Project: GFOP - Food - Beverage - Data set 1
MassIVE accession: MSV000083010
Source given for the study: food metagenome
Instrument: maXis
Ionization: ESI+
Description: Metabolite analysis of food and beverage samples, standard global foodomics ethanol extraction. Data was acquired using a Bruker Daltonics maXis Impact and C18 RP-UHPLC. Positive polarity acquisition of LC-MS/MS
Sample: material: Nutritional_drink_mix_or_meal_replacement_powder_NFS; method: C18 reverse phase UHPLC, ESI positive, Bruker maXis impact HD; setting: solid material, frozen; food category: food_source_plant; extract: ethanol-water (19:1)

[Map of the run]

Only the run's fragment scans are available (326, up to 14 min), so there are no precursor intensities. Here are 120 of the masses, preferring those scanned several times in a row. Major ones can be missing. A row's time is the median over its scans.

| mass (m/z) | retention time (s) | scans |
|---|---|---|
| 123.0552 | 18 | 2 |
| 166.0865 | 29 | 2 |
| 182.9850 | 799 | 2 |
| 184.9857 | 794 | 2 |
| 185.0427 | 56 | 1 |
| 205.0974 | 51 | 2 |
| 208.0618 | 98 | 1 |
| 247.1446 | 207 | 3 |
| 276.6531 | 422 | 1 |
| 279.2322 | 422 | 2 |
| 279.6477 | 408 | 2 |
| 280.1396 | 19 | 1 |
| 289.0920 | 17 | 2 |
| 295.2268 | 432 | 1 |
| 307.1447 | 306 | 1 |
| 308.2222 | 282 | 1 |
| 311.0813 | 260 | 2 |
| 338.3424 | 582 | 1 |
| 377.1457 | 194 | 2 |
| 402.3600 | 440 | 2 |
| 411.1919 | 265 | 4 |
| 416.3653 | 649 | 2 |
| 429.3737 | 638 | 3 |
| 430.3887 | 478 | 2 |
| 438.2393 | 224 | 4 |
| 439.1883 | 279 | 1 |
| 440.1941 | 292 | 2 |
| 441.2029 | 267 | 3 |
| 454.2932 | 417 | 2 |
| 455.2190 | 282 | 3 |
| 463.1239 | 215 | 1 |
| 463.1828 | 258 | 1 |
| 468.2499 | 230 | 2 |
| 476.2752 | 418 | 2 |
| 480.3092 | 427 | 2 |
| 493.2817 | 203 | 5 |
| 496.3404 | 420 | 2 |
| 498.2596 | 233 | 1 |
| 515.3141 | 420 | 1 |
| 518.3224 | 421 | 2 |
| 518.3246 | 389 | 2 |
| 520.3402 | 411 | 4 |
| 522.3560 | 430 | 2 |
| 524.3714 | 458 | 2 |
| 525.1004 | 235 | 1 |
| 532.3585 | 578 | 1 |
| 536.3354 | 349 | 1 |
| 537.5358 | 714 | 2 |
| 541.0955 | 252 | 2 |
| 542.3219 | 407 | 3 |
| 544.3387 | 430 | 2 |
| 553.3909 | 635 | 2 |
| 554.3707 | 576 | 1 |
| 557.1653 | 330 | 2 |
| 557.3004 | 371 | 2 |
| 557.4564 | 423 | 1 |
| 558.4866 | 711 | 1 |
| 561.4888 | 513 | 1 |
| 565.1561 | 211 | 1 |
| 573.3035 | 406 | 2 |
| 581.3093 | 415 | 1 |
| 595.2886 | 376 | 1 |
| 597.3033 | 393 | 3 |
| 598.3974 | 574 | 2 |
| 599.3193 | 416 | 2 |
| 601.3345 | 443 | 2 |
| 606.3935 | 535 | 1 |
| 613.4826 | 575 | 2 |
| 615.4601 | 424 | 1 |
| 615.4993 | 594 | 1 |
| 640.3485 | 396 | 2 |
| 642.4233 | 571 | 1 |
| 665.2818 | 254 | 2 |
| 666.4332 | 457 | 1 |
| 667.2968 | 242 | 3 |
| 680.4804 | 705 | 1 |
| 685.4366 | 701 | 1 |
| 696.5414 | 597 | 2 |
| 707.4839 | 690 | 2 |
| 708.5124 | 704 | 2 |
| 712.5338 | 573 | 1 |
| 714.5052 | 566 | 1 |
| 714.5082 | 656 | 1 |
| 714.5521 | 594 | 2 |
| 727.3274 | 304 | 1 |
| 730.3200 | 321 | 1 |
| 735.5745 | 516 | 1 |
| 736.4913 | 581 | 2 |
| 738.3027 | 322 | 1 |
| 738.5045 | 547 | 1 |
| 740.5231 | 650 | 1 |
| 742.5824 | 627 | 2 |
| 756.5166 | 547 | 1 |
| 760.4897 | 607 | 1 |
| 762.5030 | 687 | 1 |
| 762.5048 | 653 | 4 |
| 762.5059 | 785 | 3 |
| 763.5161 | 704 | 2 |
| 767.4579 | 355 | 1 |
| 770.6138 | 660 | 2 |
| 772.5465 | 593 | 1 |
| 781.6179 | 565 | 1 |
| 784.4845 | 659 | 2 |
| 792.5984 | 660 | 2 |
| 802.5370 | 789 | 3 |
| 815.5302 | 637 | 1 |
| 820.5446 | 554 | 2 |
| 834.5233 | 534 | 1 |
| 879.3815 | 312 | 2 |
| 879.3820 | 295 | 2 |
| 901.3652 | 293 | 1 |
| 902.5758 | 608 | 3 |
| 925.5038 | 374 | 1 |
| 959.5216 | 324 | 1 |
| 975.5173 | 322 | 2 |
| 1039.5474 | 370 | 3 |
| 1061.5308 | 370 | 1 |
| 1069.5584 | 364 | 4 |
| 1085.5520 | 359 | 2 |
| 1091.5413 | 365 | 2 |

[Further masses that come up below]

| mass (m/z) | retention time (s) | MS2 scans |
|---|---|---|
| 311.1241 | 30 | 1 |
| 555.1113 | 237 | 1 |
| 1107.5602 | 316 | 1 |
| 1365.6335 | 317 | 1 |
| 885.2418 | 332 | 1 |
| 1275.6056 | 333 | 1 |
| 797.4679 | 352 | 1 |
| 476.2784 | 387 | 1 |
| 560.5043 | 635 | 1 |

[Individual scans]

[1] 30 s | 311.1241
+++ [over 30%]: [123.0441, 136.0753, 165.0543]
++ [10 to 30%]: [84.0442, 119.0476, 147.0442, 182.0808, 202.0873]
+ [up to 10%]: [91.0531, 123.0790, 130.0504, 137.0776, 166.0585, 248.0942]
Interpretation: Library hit: Glutamyltyrosine; C14H18N2O6; [M+H]+; NC(CCC(=O)NC(Cc1ccc(O)cc1)C(=O)O)C(=O)O. Class: Organic acids and derivatives / Carboxylic acids and derivatives.
Peak formulas, by exact mass:
84.0442: C4H6NO+
123.0441: C7H7O2+
130.0504: C5H8NO3+
136.0753: C8H10NO+ tyrosine immonium
147.0442: C9H7O2+
165.0543: C9H9O3+
182.0808: C9H12NO3+
202.0873: C12H12NO2+

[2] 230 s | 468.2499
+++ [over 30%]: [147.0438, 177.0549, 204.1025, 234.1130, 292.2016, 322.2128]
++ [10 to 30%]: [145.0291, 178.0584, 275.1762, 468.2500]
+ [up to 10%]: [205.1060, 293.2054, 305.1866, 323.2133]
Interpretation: Tentatively COc1cc(C=CC(=O)NCCCCN(CCCN)C(=O)C=Cc2ccc(O)cc2)ccc1O or a related isomer (C26H33N3O5, [M+H]+). Estimated probability 0.53. Likely class: Cinnamic acids and derivatives.
Peak formulas, by exact mass:
145.0291: C9H5O2+
147.0438: C9H7O2+
177.0549: C10H9O3+
204.1025: C12H14NO2+
234.1130: C13H16NO3+
275.1762: C16H23N2O2+
292.2016: C16H26N3O2+
305.1866: C17H25N2O3+
322.2128: C17H28N3O3+
468.2500: C26H34N3O5+ precursor
Possible structures for C26H33N3O5 [M+H]+ (probability):
COc1cc(C=CC(=O)NCCCCN(CCCN)C(=O)C=Cc2ccc(O)cc2)ccc1O: 12%
COc1cc(C=CC(=O)NCCCCNCCCNC(=O)C=Cc2ccc(O)cc2)ccc1O: 11%
COc1cc(C=CC(=O)N(CCCCN)CCCNC(=O)C=Cc2ccc(O)cc2)ccc1O: 10%
COc1cc(C=CC(=O)NCCCNCCCCNC(=O)C=Cc2ccc(O)cc2)ccc1O: 5%
none of these: 62%

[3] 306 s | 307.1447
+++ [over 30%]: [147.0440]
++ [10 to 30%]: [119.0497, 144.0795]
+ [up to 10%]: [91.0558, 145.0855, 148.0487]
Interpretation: [M+H]+ of C19H18N2O2; best candidate, uncertain: O=C(C=Cc1ccc(O)cc1)NCCc1c[nH]c2ccccc12. Estimated probability 0.57. Likely class: Indoles and derivatives.
Peak formulas, by exact mass:
119.0497: C8H7O+
147.0440: C9H7O2+
Possible structures for C19H18N2O2 [M+H]+ (probability):
O=C(C=Cc1ccc(O)cc1)NCCc1c[nH]c2ccccc12: 57%
O=C(C=Cc1ccc(O)cc1)NCCc1cc2ccccc2[nH]1: 3%
none of these: 40%

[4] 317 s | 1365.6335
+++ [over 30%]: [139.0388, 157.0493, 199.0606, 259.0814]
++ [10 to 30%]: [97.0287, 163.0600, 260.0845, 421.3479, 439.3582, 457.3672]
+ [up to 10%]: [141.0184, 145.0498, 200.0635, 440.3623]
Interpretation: Tentatively CC(=O)OC1COC(OC2C(O)COC(OC3C(O)C(C)(C)CC4C5=CCC6C7(C)CCC(OC8OC(C(=O)O)C(O)C(O)C8OC8OC(CO)C(O)C(O)C8OC8OC(CO)C(O)C(O)C8O)C(C)(CO)C7CCC6(C)C5(C)CCC43C)C2O)C(OC(C)=O)C1OC(C)=O or a related isomer (C64H100O31, [M+H]+). Estimated probability 0.51. Likely class: Prenol lipids.
Peak formulas, by exact mass:
97.0287: C5H5O2+
139.0388: C7H7O3+
141.0184: C6H5O4+
145.0498: C6H9O4+
157.0493: C7H9O4+
163.0600: C6H11O5+
199.0606: C9H11O5+
259.0814: C11H15O7+
421.3479: C30H45O+
439.3582: C30H47O2+
457.3672: C30H49O3+

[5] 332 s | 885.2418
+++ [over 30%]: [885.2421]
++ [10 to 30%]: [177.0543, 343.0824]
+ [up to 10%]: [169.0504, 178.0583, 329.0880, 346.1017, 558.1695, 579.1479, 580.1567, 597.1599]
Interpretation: COc1cc(C=CC(=O)OCC2OC(COC(C)=O)(OC3OC(COC(C)=O)C(OC(C)=O)C(O)C3OC(C)=O)C(OC(=O)C=Cc3ccc(O)c(OC)c3)C2O)ccc1O or a close isomer (C40H46O21, [M+Na]+). Estimated probability 0.94. Likely class: Carboxylic acids and derivatives.
Peak formulas, by exact mass:
169.0504: C8H9O4+
177.0543: C10H9O3+
343.0824: C18H15O7+
346.1017: C16H19NaO7+•
558.1695: C26H31NaO12+•
579.1479: C28H28NaO12+
885.2421: C40H46NaO21+ precursor
Possible structures for C40H46O21 [M+Na]+ (probability):
COc1cc(C=CC(=O)OCC2OC(COC(C)=O)(OC3OC(COC(C)=O)C(OC(C)=O)C(O)C3OC(C)=O)C(OC(=O)C=Cc3ccc(O)c(OC)c3)C2O)ccc1O: 17%
COc1cc(C=CC(=O)OCC2OC(COC(C)=O)(OC3OC(COC(C)=O)C(O)C(OC(C)=O)C3OC(C)=O)C(OC(=O)C=Cc3ccc(O)c(OC)c3)C2O)ccc1O: 10%
COc1cc(C=CC(=O)OCC2OC(COC(C)=O)(OC3OC(COC(C)=O)C(OC(C)=O)C(OC(C)=O)C3O)C(OC(=O)C=Cc3ccc(O)c(OC)c3)C2O)ccc1O: 6%
COc1cc(C=CC(=O)OCC2OC(CO)(OC3OC(COC(C)=O)C(OC(C)=O)C(O)C3OC(C)=O)C(OC(=O)C=Cc3ccc(OC(C)=O)c(OC)c3)C2O)ccc1O (in silico): 4%
none of these: 63%

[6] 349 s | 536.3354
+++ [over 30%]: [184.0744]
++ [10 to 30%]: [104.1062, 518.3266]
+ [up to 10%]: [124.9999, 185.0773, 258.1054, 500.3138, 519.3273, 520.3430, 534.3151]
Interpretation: Likely the lipid PC 18:1 (C26H50NO8P, [M+H]+). A better scan would help confirm this. Estimated probability 0.78.
Peak formulas, by exact mass:
104.1062: C5H14NO+
124.9999: C2H6O4P+
184.0744: C5H15NO4P+

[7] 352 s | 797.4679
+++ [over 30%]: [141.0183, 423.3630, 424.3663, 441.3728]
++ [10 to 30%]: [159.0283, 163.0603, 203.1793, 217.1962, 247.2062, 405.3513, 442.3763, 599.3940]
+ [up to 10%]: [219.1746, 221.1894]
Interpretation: Tentatively Soyasaponin III, CC1(C)CC(O)C2(C)CCC3(C)C(=CCC4C5(C)CCC(OC6OC(C(=O)O)C(O)C(O)C6OC6OC(CO)C(O)C(O)C6O)C(C)(CO)C5CCC43C)C2C1 or a related isomer (C42H68O14, [M+H]+). Estimated probability 0.69. Likely class: Prenol lipids.
Peak formulas, by exact mass:
141.0183: C6H5O4+
159.0283: C6H7O5+
163.0603: C6H11O5+
203.1793: C15H23+
217.1962: C16H25+
219.1746: C15H23O+
221.1894: C15H25O+
247.2062: C17H27O+
405.3513: C30H45+
423.3630: C30H47O+
441.3728: C30H49O2+
599.3940: C36H55O7+

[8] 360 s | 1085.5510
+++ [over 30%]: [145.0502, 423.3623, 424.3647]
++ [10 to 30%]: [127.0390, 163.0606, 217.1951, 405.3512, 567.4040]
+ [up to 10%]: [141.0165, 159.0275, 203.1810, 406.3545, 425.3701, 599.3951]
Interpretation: Likely CC1=C(O)C(=O)CC(OC2CC(C)(C)CC3C4=CCC5C6(C)CCC(OC7OC(C(=O)O)C(O)C(O)C7OC7OC(CO)C(O)C(O)C7OC7OC(CO)C(O)C(O)C7O)C(C)(CO)C6CCC5(C)C4(C)CCC23C)O1 or a close isomer (C54H84O22, [M+H]+). Estimated probability 0.70. Likely class: Prenol lipids.
Peak formulas, by exact mass:
127.0390: C6H7O3+
145.0502: C6H9O4+
163.0606: C6H11O5+
217.1951: C16H25+
405.3512: C30H45+
423.3623: C30H47O+
599.3951: C36H55O7+

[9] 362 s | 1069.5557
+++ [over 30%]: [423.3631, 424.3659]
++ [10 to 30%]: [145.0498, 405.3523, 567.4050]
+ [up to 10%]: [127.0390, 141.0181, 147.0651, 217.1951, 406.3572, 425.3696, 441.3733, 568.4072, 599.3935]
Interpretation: Likely Soyasaponin bg, CC1=C(O)C(=O)CC(OC2CC(C)(C)CC3C4=CCC5C6(C)CCC(OC7OC(C(=O)O)C(O)C(O)C7OC7OC(CO)C(O)C(O)C7OC7OC(C)C(O)C(O)C7O)C(C)(CO)C6CCC5(C)C4(C)CCC23C)O1 or a close isomer (C54H84O21, [M+H]+). Estimated probability 0.72.
Peak formulas, by exact mass:
127.0390: C6H7O3+
141.0181: C6H5O4+
145.0498: C6H9O4+
147.0651: C6H11O4+
217.1951: C16H25+
405.3523: C30H45+
423.3631: C30H47O+
441.3733: C30H49O2+
599.3935: C36H55O7+

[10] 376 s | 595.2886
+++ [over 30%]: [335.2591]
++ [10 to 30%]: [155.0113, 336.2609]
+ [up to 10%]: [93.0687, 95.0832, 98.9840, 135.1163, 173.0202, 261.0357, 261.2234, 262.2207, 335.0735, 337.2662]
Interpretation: Likely the lipid LPI 18:3 (C27H47O12P, [M+H]+). Another ion of the same compound would help confirm this. Estimated probability 0.74.
Peak formulas, by exact mass:
98.9840: H4O4P+
135.1163: C10H15+
155.0113: C3H8O5P+
173.0202: C3H10O6P+
335.0735: C9H20O11P+
335.2591: C21H35O3+

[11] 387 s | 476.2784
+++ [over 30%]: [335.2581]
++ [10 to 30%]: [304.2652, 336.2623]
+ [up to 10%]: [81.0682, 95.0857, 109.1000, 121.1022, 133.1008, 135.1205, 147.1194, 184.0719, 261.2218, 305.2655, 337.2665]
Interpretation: Lipid: LPE 18:3 (C23H42NO7P, [M+H]+).
Peak formulas, by exact mass:
95.0857: C7H11+
121.1022: C9H13+
133.1008: C10H13+
261.2218: C18H29O+
335.2581: C21H35O3+

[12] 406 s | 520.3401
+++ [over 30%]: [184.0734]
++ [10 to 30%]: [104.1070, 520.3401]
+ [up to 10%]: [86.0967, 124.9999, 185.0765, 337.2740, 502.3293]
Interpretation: [M+H]+ of LPC 18:2, C26H50NO7P (rule-based lipid annotation).
Peak formulas, by exact mass:
104.1070: C5H14NO+
124.9999: C2H6O4P+
184.0734: C5H15NO4P+
502.3293: C26H49NO6P+
520.3401: C26H51NO7P+ precursor

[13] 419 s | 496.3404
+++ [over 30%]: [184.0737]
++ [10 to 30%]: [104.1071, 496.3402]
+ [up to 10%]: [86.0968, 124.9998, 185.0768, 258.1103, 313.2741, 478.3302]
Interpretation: Fragments are those of a lysophosphatidylcholine. Mass fits LPC 16:0, C24H50NO7P, as [M+H]+.
Peak formulas, by exact mass:
104.1071: C5H14NO+
124.9998: C2H6O4P+
184.0737: C5H15NO4P+
313.2741: C19H37O3+
478.3302: C24H49NO6P+
496.3402: C24H51NO7P+ precursor

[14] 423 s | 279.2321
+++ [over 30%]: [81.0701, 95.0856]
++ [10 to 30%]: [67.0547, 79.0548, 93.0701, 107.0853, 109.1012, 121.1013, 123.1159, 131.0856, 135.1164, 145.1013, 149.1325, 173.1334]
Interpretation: Likely the lipid FA 18:3 (C18H30O2, [M+H]+). Estimated probability 0.82.
Peak formulas, by exact mass:
67.0547: C5H7+
79.0548: C6H7+
81.0701: C6H9+
93.0701: C7H9+
95.0856: C7H11+
107.0853: C8H11+
109.1012: C8H13+
121.1013: C9H13+
123.1159: C9H15+
131.0856: C10H11+
135.1164: C10H15+
145.1013: C11H13+
149.1325: C11H17+

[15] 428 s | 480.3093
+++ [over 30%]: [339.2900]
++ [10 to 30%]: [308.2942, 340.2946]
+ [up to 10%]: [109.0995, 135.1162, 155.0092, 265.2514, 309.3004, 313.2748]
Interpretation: Fragments are those of a lysophosphatidylethanolamine. Mass fits LPE 18:1, C23H46NO7P, as [M+H]+.
Peak formulas, by exact mass:
135.1162: C10H15+
308.2942: C20H38NO+
313.2748: C19H37O3+
339.2900: C21H39O3+

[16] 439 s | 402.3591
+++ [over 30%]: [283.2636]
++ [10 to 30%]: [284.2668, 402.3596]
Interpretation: Likely 2-hexadecanoyloxyethyl-bis(2-hydroxyethyl)-methylazanium, CCCCCCCCCCCCCCCC(=O)OCC[N+](C)(CCO)CCO or a close isomer (C23H48NO4, [M]+). Estimated probability 0.70.
Peak formulas, by exact mass:
283.2636: C18H35O2+
402.3596: C23H48NO4+ precursor

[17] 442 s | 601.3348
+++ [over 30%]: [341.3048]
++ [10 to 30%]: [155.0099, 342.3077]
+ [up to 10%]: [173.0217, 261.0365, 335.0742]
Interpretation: Likely the lipid LPI 18:0 (C27H53O12P, [M+H]+). Estimated probability 0.78.
Peak formulas, by exact mass:
155.0099: C3H8O5P+
173.0217: C3H10O6P+
341.3048: C21H41O3+

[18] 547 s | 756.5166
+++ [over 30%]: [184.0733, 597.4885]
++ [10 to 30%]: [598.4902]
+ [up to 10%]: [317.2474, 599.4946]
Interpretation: A weak lead: PE 36:4;O, C41H74NO9P, [M+H]+. Estimated probability 0.61.
Peak formulas, by exact mass:
184.0733: C5H15NO4P+
597.4885: C39H65O4+

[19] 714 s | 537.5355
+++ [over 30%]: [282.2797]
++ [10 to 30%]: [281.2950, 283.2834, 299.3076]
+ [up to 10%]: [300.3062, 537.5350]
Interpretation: Tentatively N-[2-(hexadecanoylamino)ethyl]hexadecanamide, CCCCCCCCCCCCCCCC(=O)NCCNC(=O)CCCCCCCCCCCCCCC or a related isomer (C34H68N2O2, [M+H]+). A better scan would help confirm this. Estimated probability 0.62.
Peak formulas, by exact mass:
281.2950: C18H37N2+
282.2797: C18H36NO+
537.5350: C34H69N2O2+ precursor

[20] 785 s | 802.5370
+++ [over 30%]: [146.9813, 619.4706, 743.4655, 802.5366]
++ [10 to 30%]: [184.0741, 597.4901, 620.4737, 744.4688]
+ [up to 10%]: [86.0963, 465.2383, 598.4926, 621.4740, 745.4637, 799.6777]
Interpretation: Lipid PC 36:5 (C44H78NO8P, [M+Na]+); chains and positions are not fixed. Estimated probability 0.98.
Peak formulas, by exact mass:
86.0963: C5H12N+
146.9813: C2H5NaO4P+
465.2383: C23H39NaO6P+
802.5366: C44H78NNaO8P+ precursor

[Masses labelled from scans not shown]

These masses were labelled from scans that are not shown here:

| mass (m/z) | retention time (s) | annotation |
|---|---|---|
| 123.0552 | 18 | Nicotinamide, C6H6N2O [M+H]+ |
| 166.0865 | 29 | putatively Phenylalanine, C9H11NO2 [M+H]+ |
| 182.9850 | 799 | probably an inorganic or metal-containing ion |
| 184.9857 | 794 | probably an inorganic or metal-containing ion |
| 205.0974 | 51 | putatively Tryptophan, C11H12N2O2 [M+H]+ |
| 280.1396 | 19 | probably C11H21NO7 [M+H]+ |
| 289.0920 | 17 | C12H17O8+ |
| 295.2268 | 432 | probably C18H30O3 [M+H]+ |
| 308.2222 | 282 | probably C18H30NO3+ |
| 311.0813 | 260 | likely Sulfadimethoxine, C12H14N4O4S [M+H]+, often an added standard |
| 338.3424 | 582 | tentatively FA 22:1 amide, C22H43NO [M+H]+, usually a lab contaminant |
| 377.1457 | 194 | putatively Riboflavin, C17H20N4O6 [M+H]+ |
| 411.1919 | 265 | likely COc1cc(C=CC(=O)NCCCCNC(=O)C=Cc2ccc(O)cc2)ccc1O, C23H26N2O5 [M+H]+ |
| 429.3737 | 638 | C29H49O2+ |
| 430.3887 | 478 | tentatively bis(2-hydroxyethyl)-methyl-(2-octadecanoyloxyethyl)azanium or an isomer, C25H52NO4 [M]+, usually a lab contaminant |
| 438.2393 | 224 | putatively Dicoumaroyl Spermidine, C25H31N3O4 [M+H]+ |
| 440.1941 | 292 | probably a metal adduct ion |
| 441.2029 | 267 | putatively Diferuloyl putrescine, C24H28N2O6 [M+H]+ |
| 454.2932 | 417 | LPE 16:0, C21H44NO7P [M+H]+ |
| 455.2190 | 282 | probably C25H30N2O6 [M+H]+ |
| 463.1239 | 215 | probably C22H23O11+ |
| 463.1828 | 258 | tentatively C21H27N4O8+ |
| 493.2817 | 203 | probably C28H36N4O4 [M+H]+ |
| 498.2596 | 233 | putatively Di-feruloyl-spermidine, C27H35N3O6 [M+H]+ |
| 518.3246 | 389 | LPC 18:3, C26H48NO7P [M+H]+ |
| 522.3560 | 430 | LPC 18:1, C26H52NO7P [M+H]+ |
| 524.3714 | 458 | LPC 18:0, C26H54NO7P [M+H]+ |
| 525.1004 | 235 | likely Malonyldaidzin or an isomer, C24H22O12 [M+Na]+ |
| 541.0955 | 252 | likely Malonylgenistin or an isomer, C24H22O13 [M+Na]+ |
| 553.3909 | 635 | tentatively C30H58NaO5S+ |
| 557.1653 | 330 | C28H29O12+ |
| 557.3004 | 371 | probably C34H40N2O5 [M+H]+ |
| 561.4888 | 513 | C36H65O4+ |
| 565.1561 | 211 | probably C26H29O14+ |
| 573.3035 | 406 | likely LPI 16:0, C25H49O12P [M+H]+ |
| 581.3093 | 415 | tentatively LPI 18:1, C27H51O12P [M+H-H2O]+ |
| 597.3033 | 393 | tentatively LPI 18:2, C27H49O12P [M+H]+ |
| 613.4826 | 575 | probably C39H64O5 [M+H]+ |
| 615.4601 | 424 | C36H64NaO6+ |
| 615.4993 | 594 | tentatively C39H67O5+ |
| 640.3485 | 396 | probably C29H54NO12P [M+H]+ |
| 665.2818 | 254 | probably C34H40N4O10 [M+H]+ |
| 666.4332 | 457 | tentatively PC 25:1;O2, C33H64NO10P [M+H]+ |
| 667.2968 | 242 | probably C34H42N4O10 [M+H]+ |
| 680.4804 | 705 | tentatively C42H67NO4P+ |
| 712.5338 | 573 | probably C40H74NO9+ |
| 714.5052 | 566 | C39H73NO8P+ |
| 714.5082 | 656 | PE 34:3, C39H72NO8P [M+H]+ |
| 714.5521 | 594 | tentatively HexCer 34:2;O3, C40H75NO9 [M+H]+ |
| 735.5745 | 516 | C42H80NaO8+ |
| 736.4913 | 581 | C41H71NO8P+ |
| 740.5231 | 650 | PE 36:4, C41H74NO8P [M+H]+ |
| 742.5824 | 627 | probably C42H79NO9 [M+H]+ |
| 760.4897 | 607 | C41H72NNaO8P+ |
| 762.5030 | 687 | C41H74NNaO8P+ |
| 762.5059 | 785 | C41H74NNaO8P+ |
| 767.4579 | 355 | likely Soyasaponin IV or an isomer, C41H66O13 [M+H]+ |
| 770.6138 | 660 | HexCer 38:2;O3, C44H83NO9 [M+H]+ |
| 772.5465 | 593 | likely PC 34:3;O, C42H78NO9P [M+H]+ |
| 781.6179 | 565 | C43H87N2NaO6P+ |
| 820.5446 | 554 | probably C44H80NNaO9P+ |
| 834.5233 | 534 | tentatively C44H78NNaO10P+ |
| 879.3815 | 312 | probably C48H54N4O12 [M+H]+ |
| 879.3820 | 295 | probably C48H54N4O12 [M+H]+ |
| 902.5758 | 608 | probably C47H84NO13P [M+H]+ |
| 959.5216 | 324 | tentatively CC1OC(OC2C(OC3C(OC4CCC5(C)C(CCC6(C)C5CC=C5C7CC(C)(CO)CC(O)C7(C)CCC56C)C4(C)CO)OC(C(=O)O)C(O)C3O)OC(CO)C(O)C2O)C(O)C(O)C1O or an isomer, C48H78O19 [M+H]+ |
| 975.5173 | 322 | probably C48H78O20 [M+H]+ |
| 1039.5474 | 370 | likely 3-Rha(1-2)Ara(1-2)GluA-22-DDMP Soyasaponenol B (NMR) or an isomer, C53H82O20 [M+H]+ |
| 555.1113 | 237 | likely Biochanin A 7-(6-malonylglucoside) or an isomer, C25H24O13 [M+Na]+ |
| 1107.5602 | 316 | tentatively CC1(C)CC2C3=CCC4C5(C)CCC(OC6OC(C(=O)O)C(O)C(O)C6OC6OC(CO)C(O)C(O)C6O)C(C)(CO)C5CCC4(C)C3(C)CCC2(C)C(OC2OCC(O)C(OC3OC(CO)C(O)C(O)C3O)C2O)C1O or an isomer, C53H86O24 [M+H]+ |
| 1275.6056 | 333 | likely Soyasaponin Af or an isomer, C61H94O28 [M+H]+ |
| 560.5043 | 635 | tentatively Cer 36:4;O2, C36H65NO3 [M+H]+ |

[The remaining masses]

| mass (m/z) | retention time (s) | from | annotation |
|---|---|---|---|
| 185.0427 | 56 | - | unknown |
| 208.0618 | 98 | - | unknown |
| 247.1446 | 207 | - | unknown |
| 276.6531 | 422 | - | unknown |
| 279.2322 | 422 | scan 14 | likely FA 18:3, C18H30O2 [M+H]+ |
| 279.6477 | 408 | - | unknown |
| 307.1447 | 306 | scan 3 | tentatively O=C(C=Cc1ccc(O)cc1)NCCc1c[nH]c2ccccc12, C19H18N2O2 [M+H]+ |
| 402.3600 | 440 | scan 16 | likely 2-hexadecanoyloxyethyl-bis(2-hydroxyethyl)-methylazanium or an isomer, C23H48NO4 [M]+, usually a lab contaminant |
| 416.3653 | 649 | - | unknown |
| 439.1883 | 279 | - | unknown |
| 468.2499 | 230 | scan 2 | tentatively COc1cc(C=CC(=O)NCCCCN(CCCN)C(=O)C=Cc2ccc(O)cc2)ccc1O or an isomer, C26H33N3O5 [M+H]+ |
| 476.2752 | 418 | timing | probably [M+Na]+ of the molecule that gives 454.2932 (LPE 16:0) |
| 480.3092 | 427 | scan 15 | LPE 18:1, C23H46NO7P [M+H]+ |
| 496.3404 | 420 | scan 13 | LPC 16:0, C24H50NO7P [M+H]+ |
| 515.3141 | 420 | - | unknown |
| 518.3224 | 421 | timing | probably [M+Na]+ of the molecule that gives 496.3404 (LPC 16:0) |
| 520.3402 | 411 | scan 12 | LPC 18:2, C26H50NO7P [M+H]+ |
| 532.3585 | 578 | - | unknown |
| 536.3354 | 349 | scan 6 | likely PC 18:1, C26H50NO8P [M+H]+ |
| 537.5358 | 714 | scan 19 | tentatively N-[2-(hexadecanoylamino)ethyl]hexadecanamide or an isomer, C34H68N2O2 [M+H]+, usually a lab contaminant |
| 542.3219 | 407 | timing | probably [M+Na]+ of the molecule that gives 520.3402 (LPC 18:2) |
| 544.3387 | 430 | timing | probably [M+Na]+ of the molecule that gives 522.3560 (LPC 18:1) |
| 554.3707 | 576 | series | likely an ethoxylated polymer, in a series 44.026 Da apart in neutral mass |
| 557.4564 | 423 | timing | probably [2M+H]+ of the molecule that gives 279.2322 (likely FA 18:3) |
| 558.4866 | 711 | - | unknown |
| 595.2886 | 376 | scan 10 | likely LPI 18:3, C27H47O12P [M+H]+ |
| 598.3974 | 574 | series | likely an ethoxylated polymer, in a series 44.026 Da apart in neutral mass |
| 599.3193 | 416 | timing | probably [M+H]+ of the molecule that gives 581.3093 (tentatively LPI 18:1) |
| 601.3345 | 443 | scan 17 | likely LPI 18:0, C27H53O12P [M+H]+ |
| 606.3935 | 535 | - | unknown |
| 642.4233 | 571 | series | likely an ethoxylated polymer, in a series 44.026 Da apart in neutral mass |
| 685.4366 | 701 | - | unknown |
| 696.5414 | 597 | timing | probably [M+H-H2O]+ of the molecule that gives 714.5521 (tentatively HexCer 34:2;O3) |
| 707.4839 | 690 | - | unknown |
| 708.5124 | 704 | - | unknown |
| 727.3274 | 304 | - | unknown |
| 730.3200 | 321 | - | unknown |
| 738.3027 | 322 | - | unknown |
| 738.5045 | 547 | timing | probably [M+H-H2O]+ of the molecule that gives 756.5166 (tentatively PE 36:4;O) |
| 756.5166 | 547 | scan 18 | tentatively PE 36:4;O, C41H74NO9P [M+H]+ |
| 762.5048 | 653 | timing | probably [M+Na]+ of the molecule that gives 740.5231 (PE 36:4) |
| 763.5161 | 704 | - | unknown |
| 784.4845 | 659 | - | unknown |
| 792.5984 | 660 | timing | probably [M+Na]+ of the molecule that gives 770.6138 (HexCer 38:2;O3) |
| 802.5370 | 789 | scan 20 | PC 36:5, C44H78NO8P [M+Na]+ |
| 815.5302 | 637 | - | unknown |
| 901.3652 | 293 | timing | probably [M+Na]+ of the molecule that gives 879.3820 (C48H54N4O12) |
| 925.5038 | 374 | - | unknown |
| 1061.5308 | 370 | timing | probably [M+Na]+ of the molecule that gives 1039.5474 (C53H82O20) |
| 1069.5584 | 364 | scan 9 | likely Soyasaponin bg or an isomer, C54H84O21 [M+H]+ |
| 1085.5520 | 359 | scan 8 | likely CC1=C(O)C(=O)CC(OC2CC(C)(C)CC3C4=CCC5C6(C)CCC(OC7OC(C(=O)O)C(O)C(O)C7OC7OC(CO)C(O)C(O)C7OC7OC(CO)C(O)C(O)C7O)C(C)(CO)C6CCC5(C)C4(C)CCC23C)O1 or an isomer, C54H84O22 [M+H]+ |
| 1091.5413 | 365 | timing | probably [M+Na]+ of the molecule that gives 1069.5584 (likely Soyasaponin bg or an isomer) |
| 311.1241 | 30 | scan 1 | putatively Glutamyltyrosine, C14H18N2O6 [M+H]+ |
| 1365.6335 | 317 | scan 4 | tentatively CC(=O)OC1COC(OC2C(O)COC(OC3C(O)C(C)(C)CC4C5=CCC6C7(C)CCC(OC8OC(C(=O)O)C(O)C(O)C8OC8OC(CO)C(O)C(O)C8OC8OC(CO)C(O)C(O)C8O)C(C)(CO)C7CCC6(C)C5(C)CCC43C)C2O)C(OC(C)=O)C1OC(C)=O or an isomer, C64H100O31 [M+H]+ |
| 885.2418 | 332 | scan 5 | COc1cc(C=CC(=O)OCC2OC(COC(C)=O)(OC3OC(COC(C)=O)C(OC(C)=O)C(O)C3OC(C)=O)C(OC(=O)C=Cc3ccc(O)c(OC)c3)C2O)ccc1O or an isomer, C40H46O21 [M+Na]+ |
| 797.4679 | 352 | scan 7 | tentatively Soyasaponin III or an isomer, C42H68O14 [M+H]+ |
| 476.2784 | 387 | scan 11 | LPE 18:3, C23H42NO7P [M+H]+ |

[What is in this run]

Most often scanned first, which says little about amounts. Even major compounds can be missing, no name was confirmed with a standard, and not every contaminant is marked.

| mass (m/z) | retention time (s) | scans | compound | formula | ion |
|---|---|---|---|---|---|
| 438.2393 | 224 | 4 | putatively Dicoumaroyl Spermidine | C25H31N3O4 | [M+H]+ |
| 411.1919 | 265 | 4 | likely COc1cc(C=CC(=O)NCCCCNC(=O)C=Cc2ccc(O)cc2)ccc1O | C23H26N2O5 | [M+H]+ |
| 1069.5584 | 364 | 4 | likely Soyasaponin bg or an isomer | C54H84O21 | [M+H]+ |
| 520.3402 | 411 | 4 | LPC 18:2 | C26H50NO7P | [M+H]+ |
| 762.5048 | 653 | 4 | PE 36:4 | C41H74NO8P | probably [M+Na]+ |
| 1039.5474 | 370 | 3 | likely 3-Rha(1-2)Ara(1-2)GluA-22-DDMP Soyasaponenol B (NMR) or an isomer | C53H82O20 | [M+H]+ |
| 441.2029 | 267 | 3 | putatively Diferuloyl putrescine | C24H28N2O6 | [M+H]+ |
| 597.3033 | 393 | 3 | tentatively LPI 18:2 | C27H49O12P | [M+H]+ |
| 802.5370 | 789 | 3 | PC 36:5 | C44H78NO8P | [M+Na]+ |
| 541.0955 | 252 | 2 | likely Malonylgenistin or an isomer | C24H22O13 | [M+Na]+ |
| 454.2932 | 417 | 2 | LPE 16:0 | C21H44NO7P | [M+H]+ |
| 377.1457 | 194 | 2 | putatively Riboflavin | C17H20N4O6 | [M+H]+ |
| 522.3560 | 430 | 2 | LPC 18:1 | C26H52NO7P | [M+H]+ |
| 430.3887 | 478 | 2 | tentatively bis(2-hydroxyethyl)-methyl-(2-octadecanoyloxyethyl)azanium or an isomer, usually a lab contaminant | C25H52NO4 | [M]+ |
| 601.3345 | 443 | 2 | likely LPI 18:0 | C27H53O12P | [M+H]+ |
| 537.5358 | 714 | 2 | tentatively N-[2-(hexadecanoylamino)ethyl]hexadecanamide or an isomer, usually a lab contaminant | C34H68N2O2 | [M+H]+ |
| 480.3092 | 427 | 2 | LPE 18:1 | C23H46NO7P | [M+H]+ |
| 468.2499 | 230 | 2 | tentatively COc1cc(C=CC(=O)NCCCCN(CCCN)C(=O)C=Cc2ccc(O)cc2)ccc1O or an isomer | C26H33N3O5 | [M+H]+ |
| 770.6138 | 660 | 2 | HexCer 38:2;O3 | C44H83NO9 | [M+H]+ |
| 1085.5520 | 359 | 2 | likely CC1=C(O)C(=O)CC(OC2CC(C)(C)CC3C4=CCC5C6(C)CCC(OC7OC(C(=O)O)C(O)C(O)C7OC7OC(CO)C(O)C(O)C7OC7OC(CO)C(O)C(O)C7O)C(C)(CO)C6CCC5(C)C4(C)CCC23C)O1 or an isomer | C54H84O22 | [M+H]+ |
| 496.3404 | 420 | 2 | LPC 16:0 | C24H50NO7P | [M+H]+ |
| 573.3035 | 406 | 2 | likely LPI 16:0 | C25H49O12P | [M+H]+ |
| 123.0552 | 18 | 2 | Nicotinamide | C6H6N2O | [M+H]+ |
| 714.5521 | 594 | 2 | tentatively HexCer 34:2;O3 | C40H75NO9 | [M+H]+ |
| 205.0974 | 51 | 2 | putatively Tryptophan | C11H12N2O2 | [M+H]+ |
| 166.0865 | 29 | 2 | putatively Phenylalanine | C9H11NO2 | [M+H]+ |
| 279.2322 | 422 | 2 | likely FA 18:3 | C18H30O2 | [M+H]+ |
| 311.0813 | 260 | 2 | likely Sulfadimethoxine, often an added standard | C12H14N4O4S | [M+H]+ |
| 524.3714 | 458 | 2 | LPC 18:0 | C26H54NO7P | [M+H]+ |
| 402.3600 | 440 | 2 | likely 2-hexadecanoyloxyethyl-bis(2-hydroxyethyl)-methylazanium or an isomer, usually a lab contaminant | C23H48NO4 | [M]+ |
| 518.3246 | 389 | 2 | LPC 18:3 | C26H48NO7P | [M+H]+ |
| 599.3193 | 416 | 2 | tentatively LPI 18:1 | C27H51O12P | probably [M+H]+ |
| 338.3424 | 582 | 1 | tentatively FA 22:1 amide, usually a lab contaminant | C22H43NO | [M+H]+ |
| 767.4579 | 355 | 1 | likely Soyasaponin IV or an isomer | C41H66O13 | [M+H]+ |
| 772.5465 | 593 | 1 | likely PC 34:3;O | C42H78NO9P | [M+H]+ |
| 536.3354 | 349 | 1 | likely PC 18:1 | C26H50NO8P | [M+H]+ |
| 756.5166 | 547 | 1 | tentatively PE 36:4;O | C41H74NO9P | [M+H]+ |
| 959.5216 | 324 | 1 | tentatively CC1OC(OC2C(OC3C(OC4CCC5(C)C(CCC6(C)C5CC=C5C7CC(C)(CO)CC(O)C7(C)CCC56C)C4(C)CO)OC(C(=O)O)C(O)C3O)OC(CO)C(O)C2O)C(O)C(O)C1O or an isomer | C48H78O19 | [M+H]+ |
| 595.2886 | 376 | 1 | likely LPI 18:3 | C27H47O12P | [M+H]+ |
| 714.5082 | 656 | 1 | PE 34:3 | C39H72NO8P | [M+H]+ |
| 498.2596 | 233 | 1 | putatively Di-feruloyl-spermidine | C27H35N3O6 | [M+H]+ |
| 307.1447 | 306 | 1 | tentatively O=C(C=Cc1ccc(O)cc1)NCCc1c[nH]c2ccccc12 | C19H18N2O2 | [M+H]+ |
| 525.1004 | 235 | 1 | likely Malonyldaidzin or an isomer | C24H22O12 | [M+Na]+ |
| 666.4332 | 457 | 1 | tentatively PC 25:1;O2 | C33H64NO10P | [M+H]+ |
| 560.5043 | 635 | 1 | tentatively Cer 36:4;O2 | C36H65NO3 | [M+H]+ |
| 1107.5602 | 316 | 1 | tentatively CC1(C)CC2C3=CCC4C5(C)CCC(OC6OC(C(=O)O)C(O)C(O)C6OC6OC(CO)C(O)C(O)C6O)C(C)(CO)C5CCC4(C)C3(C)CCC2(C)C(OC2OCC(O)C(OC3OC(CO)C(O)C(O)C3O)C2O)C1O or an isomer | C53H86O24 | [M+H]+ |
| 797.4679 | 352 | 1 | tentatively Soyasaponin III or an isomer | C42H68O14 | [M+H]+ |
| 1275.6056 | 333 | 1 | likely Soyasaponin Af or an isomer | C61H94O28 | [M+H]+ |
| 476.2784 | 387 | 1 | LPE 18:3 | C23H42NO7P | [M+H]+ |
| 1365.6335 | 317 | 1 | tentatively CC(=O)OC1COC(OC2C(O)COC(OC3C(O)C(C)(C)CC4C5=CCC6C7(C)CCC(OC8OC(C(=O)O)C(O)C(O)C8OC8OC(CO)C(O)C(O)C8OC8OC(CO)C(O)C(O)C8O)C(C)(CO)C7CCC6(C)C5(C)CCC43C)C2O)C(OC(C)=O)C1OC(C)=O or an isomer | C64H100O31 | [M+H]+ |
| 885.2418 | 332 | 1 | COc1cc(C=CC(=O)OCC2OC(COC(C)=O)(OC3OC(COC(C)=O)C(OC(C)=O)C(O)C3OC(C)=O)C(OC(=O)C=Cc3ccc(O)c(OC)c3)C2O)ccc1O or an isomer | C40H46O21 | [M+Na]+ |
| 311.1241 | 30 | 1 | putatively Glutamyltyrosine | C14H18N2O6 | [M+H]+ |
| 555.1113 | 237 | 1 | likely Biochanin A 7-(6-malonylglucoside) or an isomer | C25H24O13 | [M+Na]+ |